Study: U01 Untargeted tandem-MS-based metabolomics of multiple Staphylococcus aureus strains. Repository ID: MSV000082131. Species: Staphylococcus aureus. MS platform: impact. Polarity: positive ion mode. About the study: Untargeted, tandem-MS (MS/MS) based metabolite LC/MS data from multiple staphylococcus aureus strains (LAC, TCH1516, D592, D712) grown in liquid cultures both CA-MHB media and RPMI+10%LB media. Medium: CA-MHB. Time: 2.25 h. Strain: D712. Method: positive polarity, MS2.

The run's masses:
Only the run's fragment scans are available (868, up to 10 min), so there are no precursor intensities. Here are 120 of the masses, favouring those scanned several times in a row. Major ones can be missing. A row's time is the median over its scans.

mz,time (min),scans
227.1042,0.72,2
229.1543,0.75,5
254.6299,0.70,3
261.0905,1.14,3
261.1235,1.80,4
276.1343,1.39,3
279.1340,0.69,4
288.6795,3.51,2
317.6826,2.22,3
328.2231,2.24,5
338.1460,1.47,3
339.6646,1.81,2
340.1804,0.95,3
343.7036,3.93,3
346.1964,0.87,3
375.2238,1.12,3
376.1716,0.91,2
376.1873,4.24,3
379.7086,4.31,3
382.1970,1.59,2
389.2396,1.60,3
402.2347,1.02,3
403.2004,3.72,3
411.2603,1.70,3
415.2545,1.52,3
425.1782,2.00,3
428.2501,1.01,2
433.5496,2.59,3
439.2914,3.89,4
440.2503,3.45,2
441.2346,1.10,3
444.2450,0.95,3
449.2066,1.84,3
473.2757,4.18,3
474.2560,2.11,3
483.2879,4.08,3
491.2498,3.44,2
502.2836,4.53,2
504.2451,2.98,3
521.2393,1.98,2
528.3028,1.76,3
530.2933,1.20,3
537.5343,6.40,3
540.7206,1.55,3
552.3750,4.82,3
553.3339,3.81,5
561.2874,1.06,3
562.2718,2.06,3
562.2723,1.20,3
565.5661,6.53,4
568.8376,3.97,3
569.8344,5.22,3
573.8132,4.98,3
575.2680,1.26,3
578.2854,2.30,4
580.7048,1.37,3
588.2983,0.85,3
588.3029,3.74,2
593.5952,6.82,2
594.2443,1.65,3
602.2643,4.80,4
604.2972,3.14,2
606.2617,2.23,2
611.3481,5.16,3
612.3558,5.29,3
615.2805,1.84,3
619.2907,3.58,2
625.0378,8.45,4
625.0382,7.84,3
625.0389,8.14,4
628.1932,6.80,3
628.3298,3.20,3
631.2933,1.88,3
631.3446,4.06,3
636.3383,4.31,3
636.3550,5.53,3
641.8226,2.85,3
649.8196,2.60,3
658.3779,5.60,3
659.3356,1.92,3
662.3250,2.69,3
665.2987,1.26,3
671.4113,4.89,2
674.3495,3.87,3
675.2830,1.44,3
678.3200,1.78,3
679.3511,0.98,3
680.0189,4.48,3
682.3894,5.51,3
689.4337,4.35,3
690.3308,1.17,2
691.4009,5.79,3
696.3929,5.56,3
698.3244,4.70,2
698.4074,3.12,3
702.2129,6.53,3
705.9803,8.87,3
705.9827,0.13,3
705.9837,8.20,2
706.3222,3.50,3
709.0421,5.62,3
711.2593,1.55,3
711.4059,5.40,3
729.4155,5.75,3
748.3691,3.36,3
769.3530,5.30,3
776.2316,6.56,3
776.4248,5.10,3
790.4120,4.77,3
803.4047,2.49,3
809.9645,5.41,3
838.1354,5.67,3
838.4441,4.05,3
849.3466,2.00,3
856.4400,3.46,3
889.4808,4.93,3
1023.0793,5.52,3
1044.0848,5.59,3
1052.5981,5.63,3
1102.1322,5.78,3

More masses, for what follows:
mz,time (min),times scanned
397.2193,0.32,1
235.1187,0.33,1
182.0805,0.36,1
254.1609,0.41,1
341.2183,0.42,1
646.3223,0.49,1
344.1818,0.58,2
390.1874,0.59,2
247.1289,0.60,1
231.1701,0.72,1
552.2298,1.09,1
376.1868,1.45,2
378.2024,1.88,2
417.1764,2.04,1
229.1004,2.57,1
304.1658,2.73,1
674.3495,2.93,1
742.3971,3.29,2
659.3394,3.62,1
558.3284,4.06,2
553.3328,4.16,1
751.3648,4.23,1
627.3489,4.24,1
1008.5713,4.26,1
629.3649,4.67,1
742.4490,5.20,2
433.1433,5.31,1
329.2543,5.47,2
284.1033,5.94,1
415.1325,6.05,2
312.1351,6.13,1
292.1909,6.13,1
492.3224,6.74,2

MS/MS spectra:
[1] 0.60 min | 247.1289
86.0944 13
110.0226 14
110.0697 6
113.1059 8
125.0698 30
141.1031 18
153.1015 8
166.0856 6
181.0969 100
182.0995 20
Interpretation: Tentatively aspartylleucine, CC(C)CC(NC(=O)C(N)CC(=O)O)C(=O)O or a related isomer (C10H18N2O5, [M+H]+). Likely class: Carboxylic acids and derivatives.
Peaks:
  181.0969 C9H13N2O2+
  166.0856 C9H12NO2+
  153.1015 C8H13N2O+
  125.0698 C6H9N2O+
  113.1059 C6H13N2+
  110.0226 C5H4NO2+

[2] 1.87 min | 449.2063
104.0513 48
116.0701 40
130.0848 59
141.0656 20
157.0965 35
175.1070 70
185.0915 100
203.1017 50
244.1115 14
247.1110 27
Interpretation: Tentatively CSCCC(NC(=O)C(NC(=O)C(N)C(C)O)C(C)O)C(=O)N1CCCC1C(=O)O or a related isomer (C18H32N4O7S, [M+H]+). Likely class: Carboxylic acids and derivatives.
Peaks:
  247.1110 C10H19N2O3S+
  203.1017 C8H15N2O4+
  185.0915 C8H13N2O3+
  175.1070 C7H15N2O3+
  157.0965 C7H13N2O2+
  141.0656 C6H9N2O2+
  130.0848 C6H12NO2+
  116.0701 C5H10NO2+
  104.0513 C4H10NS+

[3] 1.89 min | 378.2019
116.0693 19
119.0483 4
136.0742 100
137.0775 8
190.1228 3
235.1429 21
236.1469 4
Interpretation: Likely Tyr-Val-Pro, CC(C)C(NC(=O)C(N)Cc1ccc(O)cc1)C(=O)N1CCCC1C(=O)O or a close isomer (C19H27N3O5, [M+H]+). Likely class: Carboxylic acids and derivatives.
Peaks:
  235.1429 C13H19N2O2+
  136.0742 C8H10NO+
  119.0483 C8H7O+
  116.0693 C5H10NO2+

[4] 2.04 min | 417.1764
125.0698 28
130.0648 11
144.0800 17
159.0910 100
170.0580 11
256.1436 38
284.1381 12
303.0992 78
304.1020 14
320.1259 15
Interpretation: Likely O=C(O)CC(NC(=O)C(Cc1c[nH]c2ccccc12)NC(=O)C1CCCN1)C(=O)O or a close isomer (C20H24N4O6, [M+H]+).
Peaks:
  284.1381 C16H18N3O2+
  256.1436 C15H18N3O+
  159.0910 C10H11N2+
  144.0800 C10H10N+
  130.0648 C9H8N+
  125.0698 C6H9N2O+

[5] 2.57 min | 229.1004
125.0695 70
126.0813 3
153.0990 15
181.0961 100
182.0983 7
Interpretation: Tentatively cyclo(methionylpropyl), CSCCC1NC(=O)C2CCCN2C1=O or a related isomer (C10H16N2O2S, [M+H]+).
Peaks:
  181.0961 C9H13N2O2+
  125.0695 C6H9N2O+

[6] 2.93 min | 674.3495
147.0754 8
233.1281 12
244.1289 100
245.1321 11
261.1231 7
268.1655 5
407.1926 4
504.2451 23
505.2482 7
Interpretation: Tentatively CC(N)C(=O)NC(C(=O)N1CCCC1C(=O)NC(Cc1ccc(O)cc1)C(=O)N1CCCC1C(=O)NC(CCC(N)=O)C(=O)O)C(C)C or a related isomer (C32H47N7O9, [M+H]+).
Peaks:
  268.1655 C13H22N3O3+
  261.1231 C14H17N2O3+
  233.1281 C13H17N2O2+
  147.0754 C5H11N2O3+

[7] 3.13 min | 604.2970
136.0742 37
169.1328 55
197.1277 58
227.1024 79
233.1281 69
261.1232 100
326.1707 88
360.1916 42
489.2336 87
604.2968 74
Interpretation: Likely beta-casochemotide-1, CC(C)C(NC(=O)C1CCCN1C(=O)C(N)Cc1ccc(O)cc1)C(=O)NC(CCC(=O)O)C(=O)N1CCCC1C(=O)O or a close isomer (C29H41N5O9, [M+H]+). Likely class: Polypeptides.
Peaks:
  604.2968 C29H42N5O9+ precursor
  489.2336 C24H33N4O7+
  261.1232 C14H17N2O3+
  233.1281 C13H17N2O2+
  227.1024 C10H15N2O4+
  197.1277 C10H17N2O2+
  169.1328 C9H17N2O+
  136.0742 C8H10NO+

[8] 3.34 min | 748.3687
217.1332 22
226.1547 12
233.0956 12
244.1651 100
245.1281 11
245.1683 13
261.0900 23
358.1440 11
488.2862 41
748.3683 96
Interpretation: Likely CSCCC(NC(=O)C(N)CCC(=O)O)C(=O)N1CCCC1C(=O)NC(Cc1ccccc1)C(=O)N1CCCC1C(=O)NC(CCCCN)C(=O)O or a close isomer (C35H53N7O9S, [M+H]+). Likely class: Polypeptides.
Peaks:
  748.3683 C35H54N7O9S+ precursor
  245.1281 C14H17N2O2+
  244.1651 C11H22N3O3+
  226.1547 C11H20N3O2+
  217.1332 C13H17N2O+

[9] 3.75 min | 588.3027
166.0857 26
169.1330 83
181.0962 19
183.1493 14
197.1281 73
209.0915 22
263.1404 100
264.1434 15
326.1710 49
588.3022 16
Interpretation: Likely CC(C)C(NC(=O)C1CCCN1)C(=O)NC(CCC(=O)O)C(=O)N1CCCC1C(=O)NC(Cc1ccccc1)C(=O)O or a close isomer (C29H41N5O8, [M+H]+).
Peaks:
  588.3022 C29H42N5O8+ precursor
  209.0915 C10H13N2O3+
  197.1281 C10H17N2O2+
  183.1493 C10H19N2O+
  181.0962 C9H13N2O2+
  169.1330 C9H17N2O+
  166.0857 C9H12NO2+

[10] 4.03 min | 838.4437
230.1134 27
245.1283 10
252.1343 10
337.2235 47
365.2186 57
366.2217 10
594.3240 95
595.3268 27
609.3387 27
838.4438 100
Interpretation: Tentatively CCC(C)C(NC(=O)C1CCCN1C(=O)CNC(=O)C1CCCN1C(=O)C(Cc1ccccc1)NC(=O)C1CCCN1)C(=O)N1CCCC1C(=O)NC(CC(N)=O)C(=O)O or a related isomer (C41H59N9O10, [M+H]+). Likely class: Peptidomimetics.
Peaks:
  838.4438 C41H60N9O10+ precursor
  252.1343 C12H18N3O3+
  245.1283 C14H17N2O2+

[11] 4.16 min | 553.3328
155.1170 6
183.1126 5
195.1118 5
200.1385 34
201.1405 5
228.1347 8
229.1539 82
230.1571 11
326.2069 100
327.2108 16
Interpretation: Tentatively CCC(C)C(NC(=O)C(N)CC(N)=O)C(=O)N1CCCC1C(=O)N1CCCC1C(=O)NC(CC(C)C)C(=O)O or a related isomer (C26H44N6O7, [M+H]+).
Peaks:
  326.2069 C16H28N3O4+
  229.1539 C11H21N2O3+
  200.1385 C9H18N3O2+
  195.1118 C10H15N2O2+
  183.1126 C9H15N2O2+
  155.1170 C8H15N2O+

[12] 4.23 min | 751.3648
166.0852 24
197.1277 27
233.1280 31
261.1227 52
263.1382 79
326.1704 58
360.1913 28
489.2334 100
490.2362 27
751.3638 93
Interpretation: Likely CC(C)C(NC(=O)C1CCCN1C(=O)C(N)Cc1ccc(O)cc1)C(=O)NC(CCC(=O)O)C(=O)N1CCCC1C(=O)NC(Cc1ccccc1)C(=O)O or a close isomer (C38H50N6O10, [M+H]+). Likely class: Carboxylic acids and derivatives.
Peaks:
  751.3638 C38H51N6O10+ precursor
  326.1704 C15H24N3O5+
  263.1382 C14H19N2O3+
  261.1227 C14H17N2O3+
  233.1280 C13H17N2O2+
  197.1277 C10H17N2O2+
  166.0852 C9H12NO2+

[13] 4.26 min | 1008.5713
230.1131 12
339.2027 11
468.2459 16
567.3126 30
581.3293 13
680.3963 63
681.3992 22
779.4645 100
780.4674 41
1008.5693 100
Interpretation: Tentatively CCC(C)C(NC(=O)C(CCC(=O)O)NC(=O)C(CC(C)C)NC(=O)C(CCC(N)=O)NC(=O)C1CCCN1C(=O)C(N)C(C)C)C(=O)NC(C(=O)N1CCCC1C(=O)NC(CC(N)=O)C(=O)O)C(C)C or a related isomer (C46H77N11O14, [M+H]+).

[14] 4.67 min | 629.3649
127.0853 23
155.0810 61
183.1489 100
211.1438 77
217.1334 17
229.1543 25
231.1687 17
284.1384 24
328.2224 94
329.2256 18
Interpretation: Tentatively CCC(C)C(NC(=O)C1CCCN1C(=O)C(Cc1ccccc1)NC(=O)C1CCCN1C(=O)CN)C(=O)NC(C(=O)O)C(C)C or a related isomer (C32H48N6O7, [M+H]+). Likely class: Polypeptides.
Chance of each structure for C32H48N6O7 [M+H]+:
  0.42 CCC(C)C(NC(=O)C1CCCN1C(=O)C(Cc1ccccc1)NC(=O)C1CCCN1C(=O)CN)C(=O)NC(C(=O)O)C(C)C
  0.07 CC(C)CC(NC(=O)C1CCCN1C(=O)C(Cc1ccccc1)NC(=O)C1CCCN1C(=O)CN)C(=O)NC(C(=O)O)C(C)C (in silico)
  0.51 something else
Peaks:
  328.2224 C16H30N3O4+
  284.1384 C16H18N3O2+
  231.1687 C11H23N2O3+
  229.1543 C11H21N2O3+
  217.1334 C13H17N2O+
  211.1438 C11H19N2O2+
  183.1489 C10H19N2O+
  155.0810 C7H11N2O2+
  127.0853 C6H11N2O+

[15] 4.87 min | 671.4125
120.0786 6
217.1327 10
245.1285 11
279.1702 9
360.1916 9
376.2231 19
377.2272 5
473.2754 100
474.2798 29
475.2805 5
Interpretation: Tentatively CC(C)CC(NC(=O)C(Cc1ccccc1)NC(=O)C1CCCN1C(=O)C1CCCN1C(=O)C(NC(=O)C(N)C(C)C)C(C)C)C(=O)O or a related isomer (C35H54N6O7, [M+H]+). Likely class: Polypeptides.
Peaks:
  473.2754 C25H37N4O5+
  279.1702 C15H23N2O3+
  245.1285 C14H17N2O2+
  217.1327 C13H17N2O+

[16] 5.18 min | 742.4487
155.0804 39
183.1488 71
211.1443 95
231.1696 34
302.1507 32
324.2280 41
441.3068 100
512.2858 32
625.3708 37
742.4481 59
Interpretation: Tentatively CCC(C)C(NC(=O)C(NC(=O)C1CCCN1C(=O)C(Cc1ccccc1)NC(=O)C1CCCN1C(=O)CN)C(C)CC)C(=O)NC(C(=O)O)C(C)C or a related isomer (C38H59N7O8, [M+H]+). Likely class: Polypeptides.
Chance of each structure for C38H59N7O8 [M+H]+:
  0.42 CCC(C)C(NC(=O)C(NC(=O)C1CCCN1C(=O)C(Cc1ccccc1)NC(=O)C1CCCN1C(=O)CN)C(C)CC)C(=O)NC(C(=O)O)C(C)C
  0.12 CCC(C)C(NC(=O)C1CCCN1C(=O)C(Cc1ccccc1)NC(=O)C1CCCN1C(=O)CN)C(=O)NC(CC(C)C)C(=O)NC(C(=O)O)C(C)C
  0.46 something else
Peaks:
  742.4481 C38H60N7O8+ precursor
  512.2858 C27H38N5O5+
  231.1696 C11H23N2O3+
  211.1443 C11H19N2O2+
  183.1488 C10H19N2O+
  155.0804 C7H11N2O2+

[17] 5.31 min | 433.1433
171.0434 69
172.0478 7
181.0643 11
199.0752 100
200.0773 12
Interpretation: Likely CCOc1ccc2ccccc2c1C(=O)NC(C(=O)O)C1NC(C(=O)O)C(C)(C)S1 (C21H24N2O6S, [M+H]+).
Chance of each structure for C21H24N2O6S [M+H]+:
  0.70 CCOc1ccc2ccccc2c1C(=O)NC(C(=O)O)C1NC(C(=O)O)C(C)(C)S1
  0.30 something else

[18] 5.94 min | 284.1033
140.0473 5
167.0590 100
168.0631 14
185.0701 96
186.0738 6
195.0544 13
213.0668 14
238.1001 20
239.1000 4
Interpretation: Tentatively 2-(9H-pyrido[3,4-b]indole-3-carbonylamino)propanoic acid, CC(NC(=O)c1cc2c(cn1)[nH]c1ccccc12)C(=O)O (C15H13N3O3, [M+H]+). Likely class: Indoles and derivatives.
Chance of each structure for C15H13N3O3 [M+H]+:
  0.51 2-(9H-pyrido[3,4-b]indole-3-carbonylamino)propanoic acid, CC(NC(=O)c1cc2c(cn1)[nH]c1ccccc12)C(=O)O
  0.08 CC(NC(=O)c1nccc2c1[nH]c1ccccc12)C(=O)O (in silico)
  0.41 something else
Peaks:
  195.0544 C12H7N2O+
  185.0701 C11H9N2O+
  167.0590 C11H7N2+

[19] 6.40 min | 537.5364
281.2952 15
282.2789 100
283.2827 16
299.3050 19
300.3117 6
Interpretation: Tentatively N-[2-(hexadecanoylamino)ethyl]hexadecanamide, CCCCCCCCCCCCCCCC(=O)NCCNC(=O)CCCCCCCCCCCCCCC or a related isomer (C34H68N2O2, [M+H]+). Likely class: Fatty Acyls.
Peaks:
  299.3050 C18H39N2O+
  282.2789 C18H36NO+
  281.2952 C18H37N2+

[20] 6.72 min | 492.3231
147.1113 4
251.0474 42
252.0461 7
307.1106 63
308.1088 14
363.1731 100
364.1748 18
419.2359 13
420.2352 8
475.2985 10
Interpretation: Tentatively bis(2,4-ditert-butylphenyl) hydrogen phosphate, CC(C)(C)c1ccc(OP(=O)(O)Oc2ccc(C(C)(C)C)cc2C(C)(C)C)c(C(C)(C)C)c1 (C28H43O4P, [M+NH4]+). Likely class: Organic phosphoric acids and derivatives.
Chance of each structure for C28H43O4P [M+NH4]+:
  0.63 bis(2,4-ditert-butylphenyl) hydrogen phosphate, CC(C)(C)c1ccc(OP(=O)(O)Oc2ccc(C(C)(C)C)cc2C(C)(C)C)c(C(C)(C)C)c1
  0.04 bis(2,6-ditert-butylphenyl) hydrogen phosphate, CC(C)(C)c1cccc(C(C)(C)C)c1OP(=O)(O)Oc1c(C(C)(C)C)cccc1C(C)(C)C
  0.03 bis(3,5-ditert-butylphenyl) hydrogen phosphate, CC(C)(C)c1cc(OP(=O)(O)Oc2cc(C(C)(C)C)cc(C(C)(C)C)c2)cc(C(C)(C)C)c1
  0.30 something else
Peaks:
  475.2985 C28H44O4P+
  419.2359 C24H36O4P+
  363.1731 C20H28O4P+
  307.1106 C16H20O4P+

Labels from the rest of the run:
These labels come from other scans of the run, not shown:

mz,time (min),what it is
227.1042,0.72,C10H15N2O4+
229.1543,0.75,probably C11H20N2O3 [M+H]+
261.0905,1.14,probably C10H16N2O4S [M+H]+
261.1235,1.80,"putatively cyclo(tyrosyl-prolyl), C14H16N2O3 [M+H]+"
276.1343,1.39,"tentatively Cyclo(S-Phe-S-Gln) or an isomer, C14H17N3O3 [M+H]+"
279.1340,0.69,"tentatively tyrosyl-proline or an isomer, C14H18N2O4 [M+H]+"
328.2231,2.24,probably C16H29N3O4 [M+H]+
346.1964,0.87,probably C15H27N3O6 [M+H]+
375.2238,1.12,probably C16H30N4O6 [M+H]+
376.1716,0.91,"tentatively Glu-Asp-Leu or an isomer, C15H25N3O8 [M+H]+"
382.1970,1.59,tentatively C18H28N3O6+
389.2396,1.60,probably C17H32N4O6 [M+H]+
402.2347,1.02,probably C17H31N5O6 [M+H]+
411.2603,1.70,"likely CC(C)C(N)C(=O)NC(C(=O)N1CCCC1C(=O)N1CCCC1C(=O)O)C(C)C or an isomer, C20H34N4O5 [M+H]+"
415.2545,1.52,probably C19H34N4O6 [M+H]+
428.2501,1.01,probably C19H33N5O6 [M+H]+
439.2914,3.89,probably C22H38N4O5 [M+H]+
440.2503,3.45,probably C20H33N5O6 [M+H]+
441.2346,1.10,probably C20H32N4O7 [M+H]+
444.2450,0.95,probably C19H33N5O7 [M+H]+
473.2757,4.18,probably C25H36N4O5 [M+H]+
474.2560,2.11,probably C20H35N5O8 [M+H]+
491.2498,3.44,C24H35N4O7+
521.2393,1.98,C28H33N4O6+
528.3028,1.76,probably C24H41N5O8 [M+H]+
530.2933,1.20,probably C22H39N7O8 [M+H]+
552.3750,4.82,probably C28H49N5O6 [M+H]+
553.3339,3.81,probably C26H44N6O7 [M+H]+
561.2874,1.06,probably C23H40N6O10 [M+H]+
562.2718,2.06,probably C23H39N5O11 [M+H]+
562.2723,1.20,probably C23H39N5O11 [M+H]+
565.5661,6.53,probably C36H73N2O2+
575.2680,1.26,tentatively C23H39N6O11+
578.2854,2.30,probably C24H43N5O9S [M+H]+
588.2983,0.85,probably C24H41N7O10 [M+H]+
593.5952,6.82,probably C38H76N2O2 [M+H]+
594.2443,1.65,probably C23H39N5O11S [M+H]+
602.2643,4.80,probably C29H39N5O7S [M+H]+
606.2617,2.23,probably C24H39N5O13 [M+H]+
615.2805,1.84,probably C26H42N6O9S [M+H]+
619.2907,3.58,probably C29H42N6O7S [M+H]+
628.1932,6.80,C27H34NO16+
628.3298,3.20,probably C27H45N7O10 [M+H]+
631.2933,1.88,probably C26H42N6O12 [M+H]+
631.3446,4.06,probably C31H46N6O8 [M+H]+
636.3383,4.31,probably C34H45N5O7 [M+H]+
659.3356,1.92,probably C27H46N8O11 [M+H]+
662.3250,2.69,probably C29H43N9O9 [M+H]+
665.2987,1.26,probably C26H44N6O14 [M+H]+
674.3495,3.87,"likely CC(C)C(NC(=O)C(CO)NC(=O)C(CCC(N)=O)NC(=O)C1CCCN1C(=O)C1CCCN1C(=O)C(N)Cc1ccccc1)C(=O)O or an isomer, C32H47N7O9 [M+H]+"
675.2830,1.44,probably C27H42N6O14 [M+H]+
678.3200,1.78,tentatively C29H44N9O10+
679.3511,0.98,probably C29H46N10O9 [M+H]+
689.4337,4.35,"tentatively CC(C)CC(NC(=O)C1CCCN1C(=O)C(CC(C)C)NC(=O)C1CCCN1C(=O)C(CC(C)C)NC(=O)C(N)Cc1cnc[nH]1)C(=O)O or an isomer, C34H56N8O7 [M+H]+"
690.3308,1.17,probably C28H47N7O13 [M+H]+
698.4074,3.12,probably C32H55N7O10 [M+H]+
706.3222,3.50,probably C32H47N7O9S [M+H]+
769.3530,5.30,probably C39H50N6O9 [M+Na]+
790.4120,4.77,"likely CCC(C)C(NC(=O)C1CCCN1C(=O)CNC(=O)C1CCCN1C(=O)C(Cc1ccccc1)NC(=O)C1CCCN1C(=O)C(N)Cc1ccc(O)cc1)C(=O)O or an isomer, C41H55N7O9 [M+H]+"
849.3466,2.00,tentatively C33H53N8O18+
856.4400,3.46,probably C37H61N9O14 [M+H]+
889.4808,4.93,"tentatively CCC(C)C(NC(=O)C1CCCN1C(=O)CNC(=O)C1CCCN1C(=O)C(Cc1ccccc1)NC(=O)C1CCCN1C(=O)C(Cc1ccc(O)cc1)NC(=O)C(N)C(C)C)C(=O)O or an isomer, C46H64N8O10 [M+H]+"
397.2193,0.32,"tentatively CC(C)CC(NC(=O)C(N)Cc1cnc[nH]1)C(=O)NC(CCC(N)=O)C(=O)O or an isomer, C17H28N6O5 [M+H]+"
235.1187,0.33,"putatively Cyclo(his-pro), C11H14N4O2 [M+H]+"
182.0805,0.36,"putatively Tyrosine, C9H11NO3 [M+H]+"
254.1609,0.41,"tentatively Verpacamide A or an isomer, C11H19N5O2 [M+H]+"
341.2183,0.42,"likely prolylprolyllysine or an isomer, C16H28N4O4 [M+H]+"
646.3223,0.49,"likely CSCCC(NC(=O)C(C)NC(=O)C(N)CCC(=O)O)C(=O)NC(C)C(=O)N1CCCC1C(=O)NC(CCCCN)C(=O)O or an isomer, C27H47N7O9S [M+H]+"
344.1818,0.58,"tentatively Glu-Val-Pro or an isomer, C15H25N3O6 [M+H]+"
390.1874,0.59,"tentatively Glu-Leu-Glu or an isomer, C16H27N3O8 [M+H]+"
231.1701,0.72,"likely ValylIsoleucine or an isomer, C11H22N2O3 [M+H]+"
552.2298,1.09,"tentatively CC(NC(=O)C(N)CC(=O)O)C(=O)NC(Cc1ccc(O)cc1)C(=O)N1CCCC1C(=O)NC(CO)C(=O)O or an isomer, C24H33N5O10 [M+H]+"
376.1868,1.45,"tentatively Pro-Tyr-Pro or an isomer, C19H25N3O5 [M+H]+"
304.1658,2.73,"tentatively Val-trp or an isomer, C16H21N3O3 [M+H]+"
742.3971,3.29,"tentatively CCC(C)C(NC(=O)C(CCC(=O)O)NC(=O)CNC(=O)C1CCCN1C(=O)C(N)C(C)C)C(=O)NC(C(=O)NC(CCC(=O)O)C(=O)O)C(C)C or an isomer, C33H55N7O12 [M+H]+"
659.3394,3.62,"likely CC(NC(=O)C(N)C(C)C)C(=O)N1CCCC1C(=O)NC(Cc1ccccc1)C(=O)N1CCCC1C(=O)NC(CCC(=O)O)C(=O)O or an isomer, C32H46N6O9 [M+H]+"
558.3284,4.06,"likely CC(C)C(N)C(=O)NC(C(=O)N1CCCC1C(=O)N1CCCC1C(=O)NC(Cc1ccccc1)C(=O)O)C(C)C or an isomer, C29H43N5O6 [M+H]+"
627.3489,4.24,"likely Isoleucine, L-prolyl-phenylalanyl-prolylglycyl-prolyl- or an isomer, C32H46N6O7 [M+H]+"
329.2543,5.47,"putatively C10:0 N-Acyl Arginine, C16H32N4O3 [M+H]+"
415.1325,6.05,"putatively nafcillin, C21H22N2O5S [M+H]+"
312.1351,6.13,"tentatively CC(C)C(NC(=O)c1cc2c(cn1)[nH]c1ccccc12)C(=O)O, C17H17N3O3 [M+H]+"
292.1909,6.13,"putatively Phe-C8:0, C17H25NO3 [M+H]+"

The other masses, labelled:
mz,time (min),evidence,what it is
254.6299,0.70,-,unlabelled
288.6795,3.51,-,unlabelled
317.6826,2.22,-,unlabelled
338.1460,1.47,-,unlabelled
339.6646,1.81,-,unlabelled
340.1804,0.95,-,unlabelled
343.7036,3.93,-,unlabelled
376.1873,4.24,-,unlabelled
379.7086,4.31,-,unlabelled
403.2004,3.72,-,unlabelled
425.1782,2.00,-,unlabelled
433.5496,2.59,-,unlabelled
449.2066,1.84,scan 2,"tentatively CSCCC(NC(=O)C(NC(=O)C(N)C(C)O)C(C)O)C(=O)N1CCCC1C(=O)O or an isomer, C18H32N4O7S [M+H]+"
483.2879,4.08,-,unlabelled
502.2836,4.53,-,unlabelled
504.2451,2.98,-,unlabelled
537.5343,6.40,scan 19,"tentatively N-[2-(hexadecanoylamino)ethyl]hexadecanamide or an isomer, C34H68N2O2 [M+H]+, usually a lab contaminant"
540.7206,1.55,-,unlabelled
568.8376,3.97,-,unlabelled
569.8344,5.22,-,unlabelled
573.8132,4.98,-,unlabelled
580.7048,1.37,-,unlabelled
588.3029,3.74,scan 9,"likely CC(C)C(NC(=O)C1CCCN1)C(=O)NC(CCC(=O)O)C(=O)N1CCCC1C(=O)NC(Cc1ccccc1)C(=O)O or an isomer, C29H41N5O8 [M+H]+"
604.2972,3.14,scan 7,"likely beta-casochemotide-1 or an isomer, C29H41N5O9 [M+H]+"
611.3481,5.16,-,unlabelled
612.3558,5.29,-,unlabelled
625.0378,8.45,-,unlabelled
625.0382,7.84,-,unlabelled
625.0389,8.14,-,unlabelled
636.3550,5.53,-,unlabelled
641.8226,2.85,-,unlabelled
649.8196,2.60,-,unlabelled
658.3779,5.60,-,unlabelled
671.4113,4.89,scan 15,"tentatively CC(C)CC(NC(=O)C(Cc1ccccc1)NC(=O)C1CCCN1C(=O)C1CCCN1C(=O)C(NC(=O)C(N)C(C)C)C(C)C)C(=O)O or an isomer, C35H54N6O7 [M+H]+"
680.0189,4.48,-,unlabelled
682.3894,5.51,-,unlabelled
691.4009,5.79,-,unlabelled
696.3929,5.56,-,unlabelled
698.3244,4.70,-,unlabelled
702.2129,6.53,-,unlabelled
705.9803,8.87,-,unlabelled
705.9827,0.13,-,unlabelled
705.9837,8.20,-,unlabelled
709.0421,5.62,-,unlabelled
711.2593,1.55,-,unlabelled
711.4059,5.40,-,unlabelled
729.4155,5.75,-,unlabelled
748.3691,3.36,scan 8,"likely CSCCC(NC(=O)C(N)CCC(=O)O)C(=O)N1CCCC1C(=O)NC(Cc1ccccc1)C(=O)N1CCCC1C(=O)NC(CCCCN)C(=O)O or an isomer, C35H53N7O9S [M+H]+"
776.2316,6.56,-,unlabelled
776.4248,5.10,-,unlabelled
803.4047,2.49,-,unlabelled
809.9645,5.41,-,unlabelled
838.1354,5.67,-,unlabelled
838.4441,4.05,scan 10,"tentatively CCC(C)C(NC(=O)C1CCCN1C(=O)CNC(=O)C1CCCN1C(=O)C(Cc1ccccc1)NC(=O)C1CCCN1)C(=O)N1CCCC1C(=O)NC(CC(N)=O)C(=O)O or an isomer, C41H59N9O10 [M+H]+"
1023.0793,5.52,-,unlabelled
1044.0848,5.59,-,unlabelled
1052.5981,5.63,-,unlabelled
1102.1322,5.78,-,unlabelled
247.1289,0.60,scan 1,"tentatively aspartylleucine or an isomer, C10H18N2O5 [M+H]+"
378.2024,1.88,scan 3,"likely Tyr-Val-Pro or an isomer, C19H27N3O5 [M+H]+"
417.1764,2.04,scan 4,"likely O=C(O)CC(NC(=O)C(Cc1c[nH]c2ccccc12)NC(=O)C1CCCN1)C(=O)O or an isomer, C20H24N4O6 [M+H]+"
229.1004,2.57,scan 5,"tentatively cyclo(methionylpropyl) or an isomer, C10H16N2O2S [M+H]+"
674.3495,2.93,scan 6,"tentatively CC(N)C(=O)NC(C(=O)N1CCCC1C(=O)NC(Cc1ccc(O)cc1)C(=O)N1CCCC1C(=O)NC(CCC(N)=O)C(=O)O)C(C)C or an isomer, C32H47N7O9 [M+H]+"
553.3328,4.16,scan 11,"tentatively CCC(C)C(NC(=O)C(N)CC(N)=O)C(=O)N1CCCC1C(=O)N1CCCC1C(=O)NC(CC(C)C)C(=O)O or an isomer, C26H44N6O7 [M+H]+"
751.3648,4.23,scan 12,"likely CC(C)C(NC(=O)C1CCCN1C(=O)C(N)Cc1ccc(O)cc1)C(=O)NC(CCC(=O)O)C(=O)N1CCCC1C(=O)NC(Cc1ccccc1)C(=O)O or an isomer, C38H50N6O10 [M+H]+"
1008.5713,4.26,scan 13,"tentatively CCC(C)C(NC(=O)C(CCC(=O)O)NC(=O)C(CC(C)C)NC(=O)C(CCC(N)=O)NC(=O)C1CCCN1C(=O)C(N)C(C)C)C(=O)NC(C(=O)N1CCCC1C(=O)NC(CC(N)=O)C(=O)O)C(C)C or an isomer, C46H77N11O14 [M+H]+"
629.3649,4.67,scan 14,"tentatively CCC(C)C(NC(=O)C1CCCN1C(=O)C(Cc1ccccc1)NC(=O)C1CCCN1C(=O)CN)C(=O)NC(C(=O)O)C(C)C or an isomer, C32H48N6O7 [M+H]+"
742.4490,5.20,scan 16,"tentatively CCC(C)C(NC(=O)C(NC(=O)C1CCCN1C(=O)C(Cc1ccccc1)NC(=O)C1CCCN1C(=O)CN)C(C)CC)C(=O)NC(C(=O)O)C(C)C or an isomer, C38H59N7O8 [M+H]+"
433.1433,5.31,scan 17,"likely CCOc1ccc2ccccc2c1C(=O)NC(C(=O)O)C1NC(C(=O)O)C(C)(C)S1, C21H24N2O6S [M+H]+"
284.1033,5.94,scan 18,"tentatively 2-(9H-pyrido[3,4-b]indole-3-carbonylamino)propanoic acid, C15H13N3O3 [M+H]+"
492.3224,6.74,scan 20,"tentatively bis(2,4-ditert-butylphenyl) hydrogen phosphate, C28H43O4P [M+NH4]+, usually a lab contaminant"

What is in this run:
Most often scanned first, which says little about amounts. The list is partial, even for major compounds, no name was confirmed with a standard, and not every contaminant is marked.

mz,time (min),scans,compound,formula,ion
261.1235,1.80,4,putatively cyclo(tyrosyl-prolyl),C14H16N2O3,[M+H]+
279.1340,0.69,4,tentatively tyrosyl-proline or an isomer,C14H18N2O4,[M+H]+
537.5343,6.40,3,"tentatively N-[2-(hexadecanoylamino)ethyl]hexadecanamide or an isomer, usually a lab contaminant",C34H68N2O2,[M+H]+
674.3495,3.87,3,likely CC(C)C(NC(=O)C(CO)NC(=O)C(CCC(N)=O)NC(=O)C1CCCN1C(=O)C1CCCN1C(=O)C(N)Cc1ccccc1)C(=O)O or an isomer,C32H47N7O9,[M+H]+
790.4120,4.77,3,likely CCC(C)C(NC(=O)C1CCCN1C(=O)CNC(=O)C1CCCN1C(=O)C(Cc1ccccc1)NC(=O)C1CCCN1C(=O)C(N)Cc1ccc(O)cc1)C(=O)O or an isomer,C41H55N7O9,[M+H]+
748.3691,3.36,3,likely CSCCC(NC(=O)C(N)CCC(=O)O)C(=O)N1CCCC1C(=O)NC(Cc1ccccc1)C(=O)N1CCCC1C(=O)NC(CCCCN)C(=O)O or an isomer,C35H53N7O9S,[M+H]+
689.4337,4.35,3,tentatively CC(C)CC(NC(=O)C1CCCN1C(=O)C(CC(C)C)NC(=O)C1CCCN1C(=O)C(CC(C)C)NC(=O)C(N)Cc1cnc[nH]1)C(=O)O or an isomer,C34H56N8O7,[M+H]+
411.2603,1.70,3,likely CC(C)C(N)C(=O)NC(C(=O)N1CCCC1C(=O)N1CCCC1C(=O)O)C(C)C or an isomer,C20H34N4O5,[M+H]+
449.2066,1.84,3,tentatively CSCCC(NC(=O)C(NC(=O)C(N)C(C)O)C(C)O)C(=O)N1CCCC1C(=O)O or an isomer,C18H32N4O7S,[M+H]+
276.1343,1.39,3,tentatively Cyclo(S-Phe-S-Gln) or an isomer,C14H17N3O3,[M+H]+
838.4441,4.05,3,tentatively CCC(C)C(NC(=O)C1CCCN1C(=O)CNC(=O)C1CCCN1C(=O)C(Cc1ccccc1)NC(=O)C1CCCN1)C(=O)N1CCCC1C(=O)NC(CC(N)=O)C(=O)O or an isomer,C41H59N9O10,[M+H]+
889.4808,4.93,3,tentatively CCC(C)C(NC(=O)C1CCCN1C(=O)CNC(=O)C1CCCN1C(=O)C(Cc1ccccc1)NC(=O)C1CCCN1C(=O)C(Cc1ccc(O)cc1)NC(=O)C(N)C(C)C)C(=O)O or an isomer,C46H64N8O10,[M+H]+
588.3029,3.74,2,likely CC(C)C(NC(=O)C1CCCN1)C(=O)NC(CCC(=O)O)C(=O)N1CCCC1C(=O)NC(Cc1ccccc1)C(=O)O or an isomer,C29H41N5O8,[M+H]+
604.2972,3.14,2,likely beta-casochemotide-1 or an isomer,C29H41N5O9,[M+H]+
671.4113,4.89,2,tentatively CC(C)CC(NC(=O)C(Cc1ccccc1)NC(=O)C1CCCN1C(=O)C1CCCN1C(=O)C(NC(=O)C(N)C(C)C)C(C)C)C(=O)O or an isomer,C35H54N6O7,[M+H]+
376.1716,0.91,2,tentatively Glu-Asp-Leu or an isomer,C15H25N3O8,[M+H]+
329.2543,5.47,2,putatively C10:0 N-Acyl Arginine,C16H32N4O3,[M+H]+
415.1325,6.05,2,putatively nafcillin,C21H22N2O5S,[M+H]+
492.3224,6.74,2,"tentatively bis(2,4-ditert-butylphenyl) hydrogen phosphate, usually a lab contaminant",C28H43O4P,[M+NH4]+
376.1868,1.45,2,tentatively Pro-Tyr-Pro or an isomer,C19H25N3O5,[M+H]+
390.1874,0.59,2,tentatively Glu-Leu-Glu or an isomer,C16H27N3O8,[M+H]+
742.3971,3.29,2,tentatively CCC(C)C(NC(=O)C(CCC(=O)O)NC(=O)CNC(=O)C1CCCN1C(=O)C(N)C(C)C)C(=O)NC(C(=O)NC(CCC(=O)O)C(=O)O)C(C)C or an isomer,C33H55N7O12,[M+H]+
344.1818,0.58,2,tentatively Glu-Val-Pro or an isomer,C15H25N3O6,[M+H]+
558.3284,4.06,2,likely CC(C)C(N)C(=O)NC(C(=O)N1CCCC1C(=O)N1CCCC1C(=O)NC(Cc1ccccc1)C(=O)O)C(C)C or an isomer,C29H43N5O6,[M+H]+
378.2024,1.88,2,likely Tyr-Val-Pro or an isomer,C19H27N3O5,[M+H]+
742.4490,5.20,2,tentatively CCC(C)C(NC(=O)C(NC(=O)C1CCCN1C(=O)C(Cc1ccccc1)NC(=O)C1CCCN1C(=O)CN)C(C)CC)C(=O)NC(C(=O)O)C(C)C or an isomer,C38H59N7O8,[M+H]+
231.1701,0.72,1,likely ValylIsoleucine or an isomer,C11H22N2O3,[M+H]+
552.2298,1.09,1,tentatively CC(NC(=O)C(N)CC(=O)O)C(=O)NC(Cc1ccc(O)cc1)C(=O)N1CCCC1C(=O)NC(CO)C(=O)O or an isomer,C24H33N5O10,[M+H]+
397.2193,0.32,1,tentatively CC(C)CC(NC(=O)C(N)Cc1cnc[nH]1)C(=O)NC(CCC(N)=O)C(=O)O or an isomer,C17H28N6O5,[M+H]+
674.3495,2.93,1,tentatively CC(N)C(=O)NC(C(=O)N1CCCC1C(=O)NC(Cc1ccc(O)cc1)C(=O)N1CCCC1C(=O)NC(CCC(N)=O)C(=O)O)C(C)C or an isomer,C32H47N7O9,[M+H]+
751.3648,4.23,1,likely CC(C)C(NC(=O)C1CCCN1C(=O)C(N)Cc1ccc(O)cc1)C(=O)NC(CCC(=O)O)C(=O)N1CCCC1C(=O)NC(Cc1ccccc1)C(=O)O or an isomer,C38H50N6O10,[M+H]+
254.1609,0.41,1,tentatively Verpacamide A or an isomer,C11H19N5O2,[M+H]+
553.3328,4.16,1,tentatively CCC(C)C(NC(=O)C(N)CC(N)=O)C(=O)N1CCCC1C(=O)N1CCCC1C(=O)NC(CC(C)C)C(=O)O or an isomer,C26H44N6O7,[M+H]+
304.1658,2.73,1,tentatively Val-trp or an isomer,C16H21N3O3,[M+H]+
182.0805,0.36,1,putatively Tyrosine,C9H11NO3,[M+H]+
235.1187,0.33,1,putatively Cyclo(his-pro),C11H14N4O2,[M+H]+
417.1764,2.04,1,likely O=C(O)CC(NC(=O)C(Cc1c[nH]c2ccccc12)NC(=O)C1CCCN1)C(=O)O or an isomer,C20H24N4O6,[M+H]+
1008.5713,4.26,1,tentatively CCC(C)C(NC(=O)C(CCC(=O)O)NC(=O)C(CC(C)C)NC(=O)C(CCC(N)=O)NC(=O)C1CCCN1C(=O)C(N)C(C)C)C(=O)NC(C(=O)N1CCCC1C(=O)NC(CC(N)=O)C(=O)O)C(C)C or an isomer,C46H77N11O14,[M+H]+
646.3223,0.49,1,likely CSCCC(NC(=O)C(C)NC(=O)C(N)CCC(=O)O)C(=O)NC(C)C(=O)N1CCCC1C(=O)NC(CCCCN)C(=O)O or an isomer,C27H47N7O9S,[M+H]+
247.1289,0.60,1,tentatively aspartylleucine or an isomer,C10H18N2O5,[M+H]+
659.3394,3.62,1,likely CC(NC(=O)C(N)C(C)C)C(=O)N1CCCC1C(=O)NC(Cc1ccccc1)C(=O)N1CCCC1C(=O)NC(CCC(=O)O)C(=O)O or an isomer,C32H46N6O9,[M+H]+
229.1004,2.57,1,tentatively cyclo(methionylpropyl) or an isomer,C10H16N2O2S,[M+H]+
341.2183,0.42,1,likely prolylprolyllysine or an isomer,C16H28N4O4,[M+H]+
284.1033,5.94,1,"tentatively 2-(9H-pyrido[3,4-b]indole-3-carbonylamino)propanoic acid",C15H13N3O3,[M+H]+
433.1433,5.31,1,likely CCOc1ccc2ccccc2c1C(=O)NC(C(=O)O)C1NC(C(=O)O)C(C)(C)S1,C21H24N2O6S,[M+H]+
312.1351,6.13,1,tentatively CC(C)C(NC(=O)c1cc2c(cn1)[nH]c1ccccc12)C(=O)O,C17H17N3O3,[M+H]+
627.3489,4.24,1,"likely Isoleucine, L-prolyl-phenylalanyl-prolylglycyl-prolyl- or an isomer",C32H46N6O7,[M+H]+
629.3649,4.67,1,tentatively CCC(C)C(NC(=O)C1CCCN1C(=O)C(Cc1ccccc1)NC(=O)C1CCCN1C(=O)CN)C(=O)NC(C(=O)O)C(C)C or an isomer,C32H48N6O7,[M+H]+
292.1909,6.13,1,putatively Phe-C8:0,C17H25NO3,[M+H]+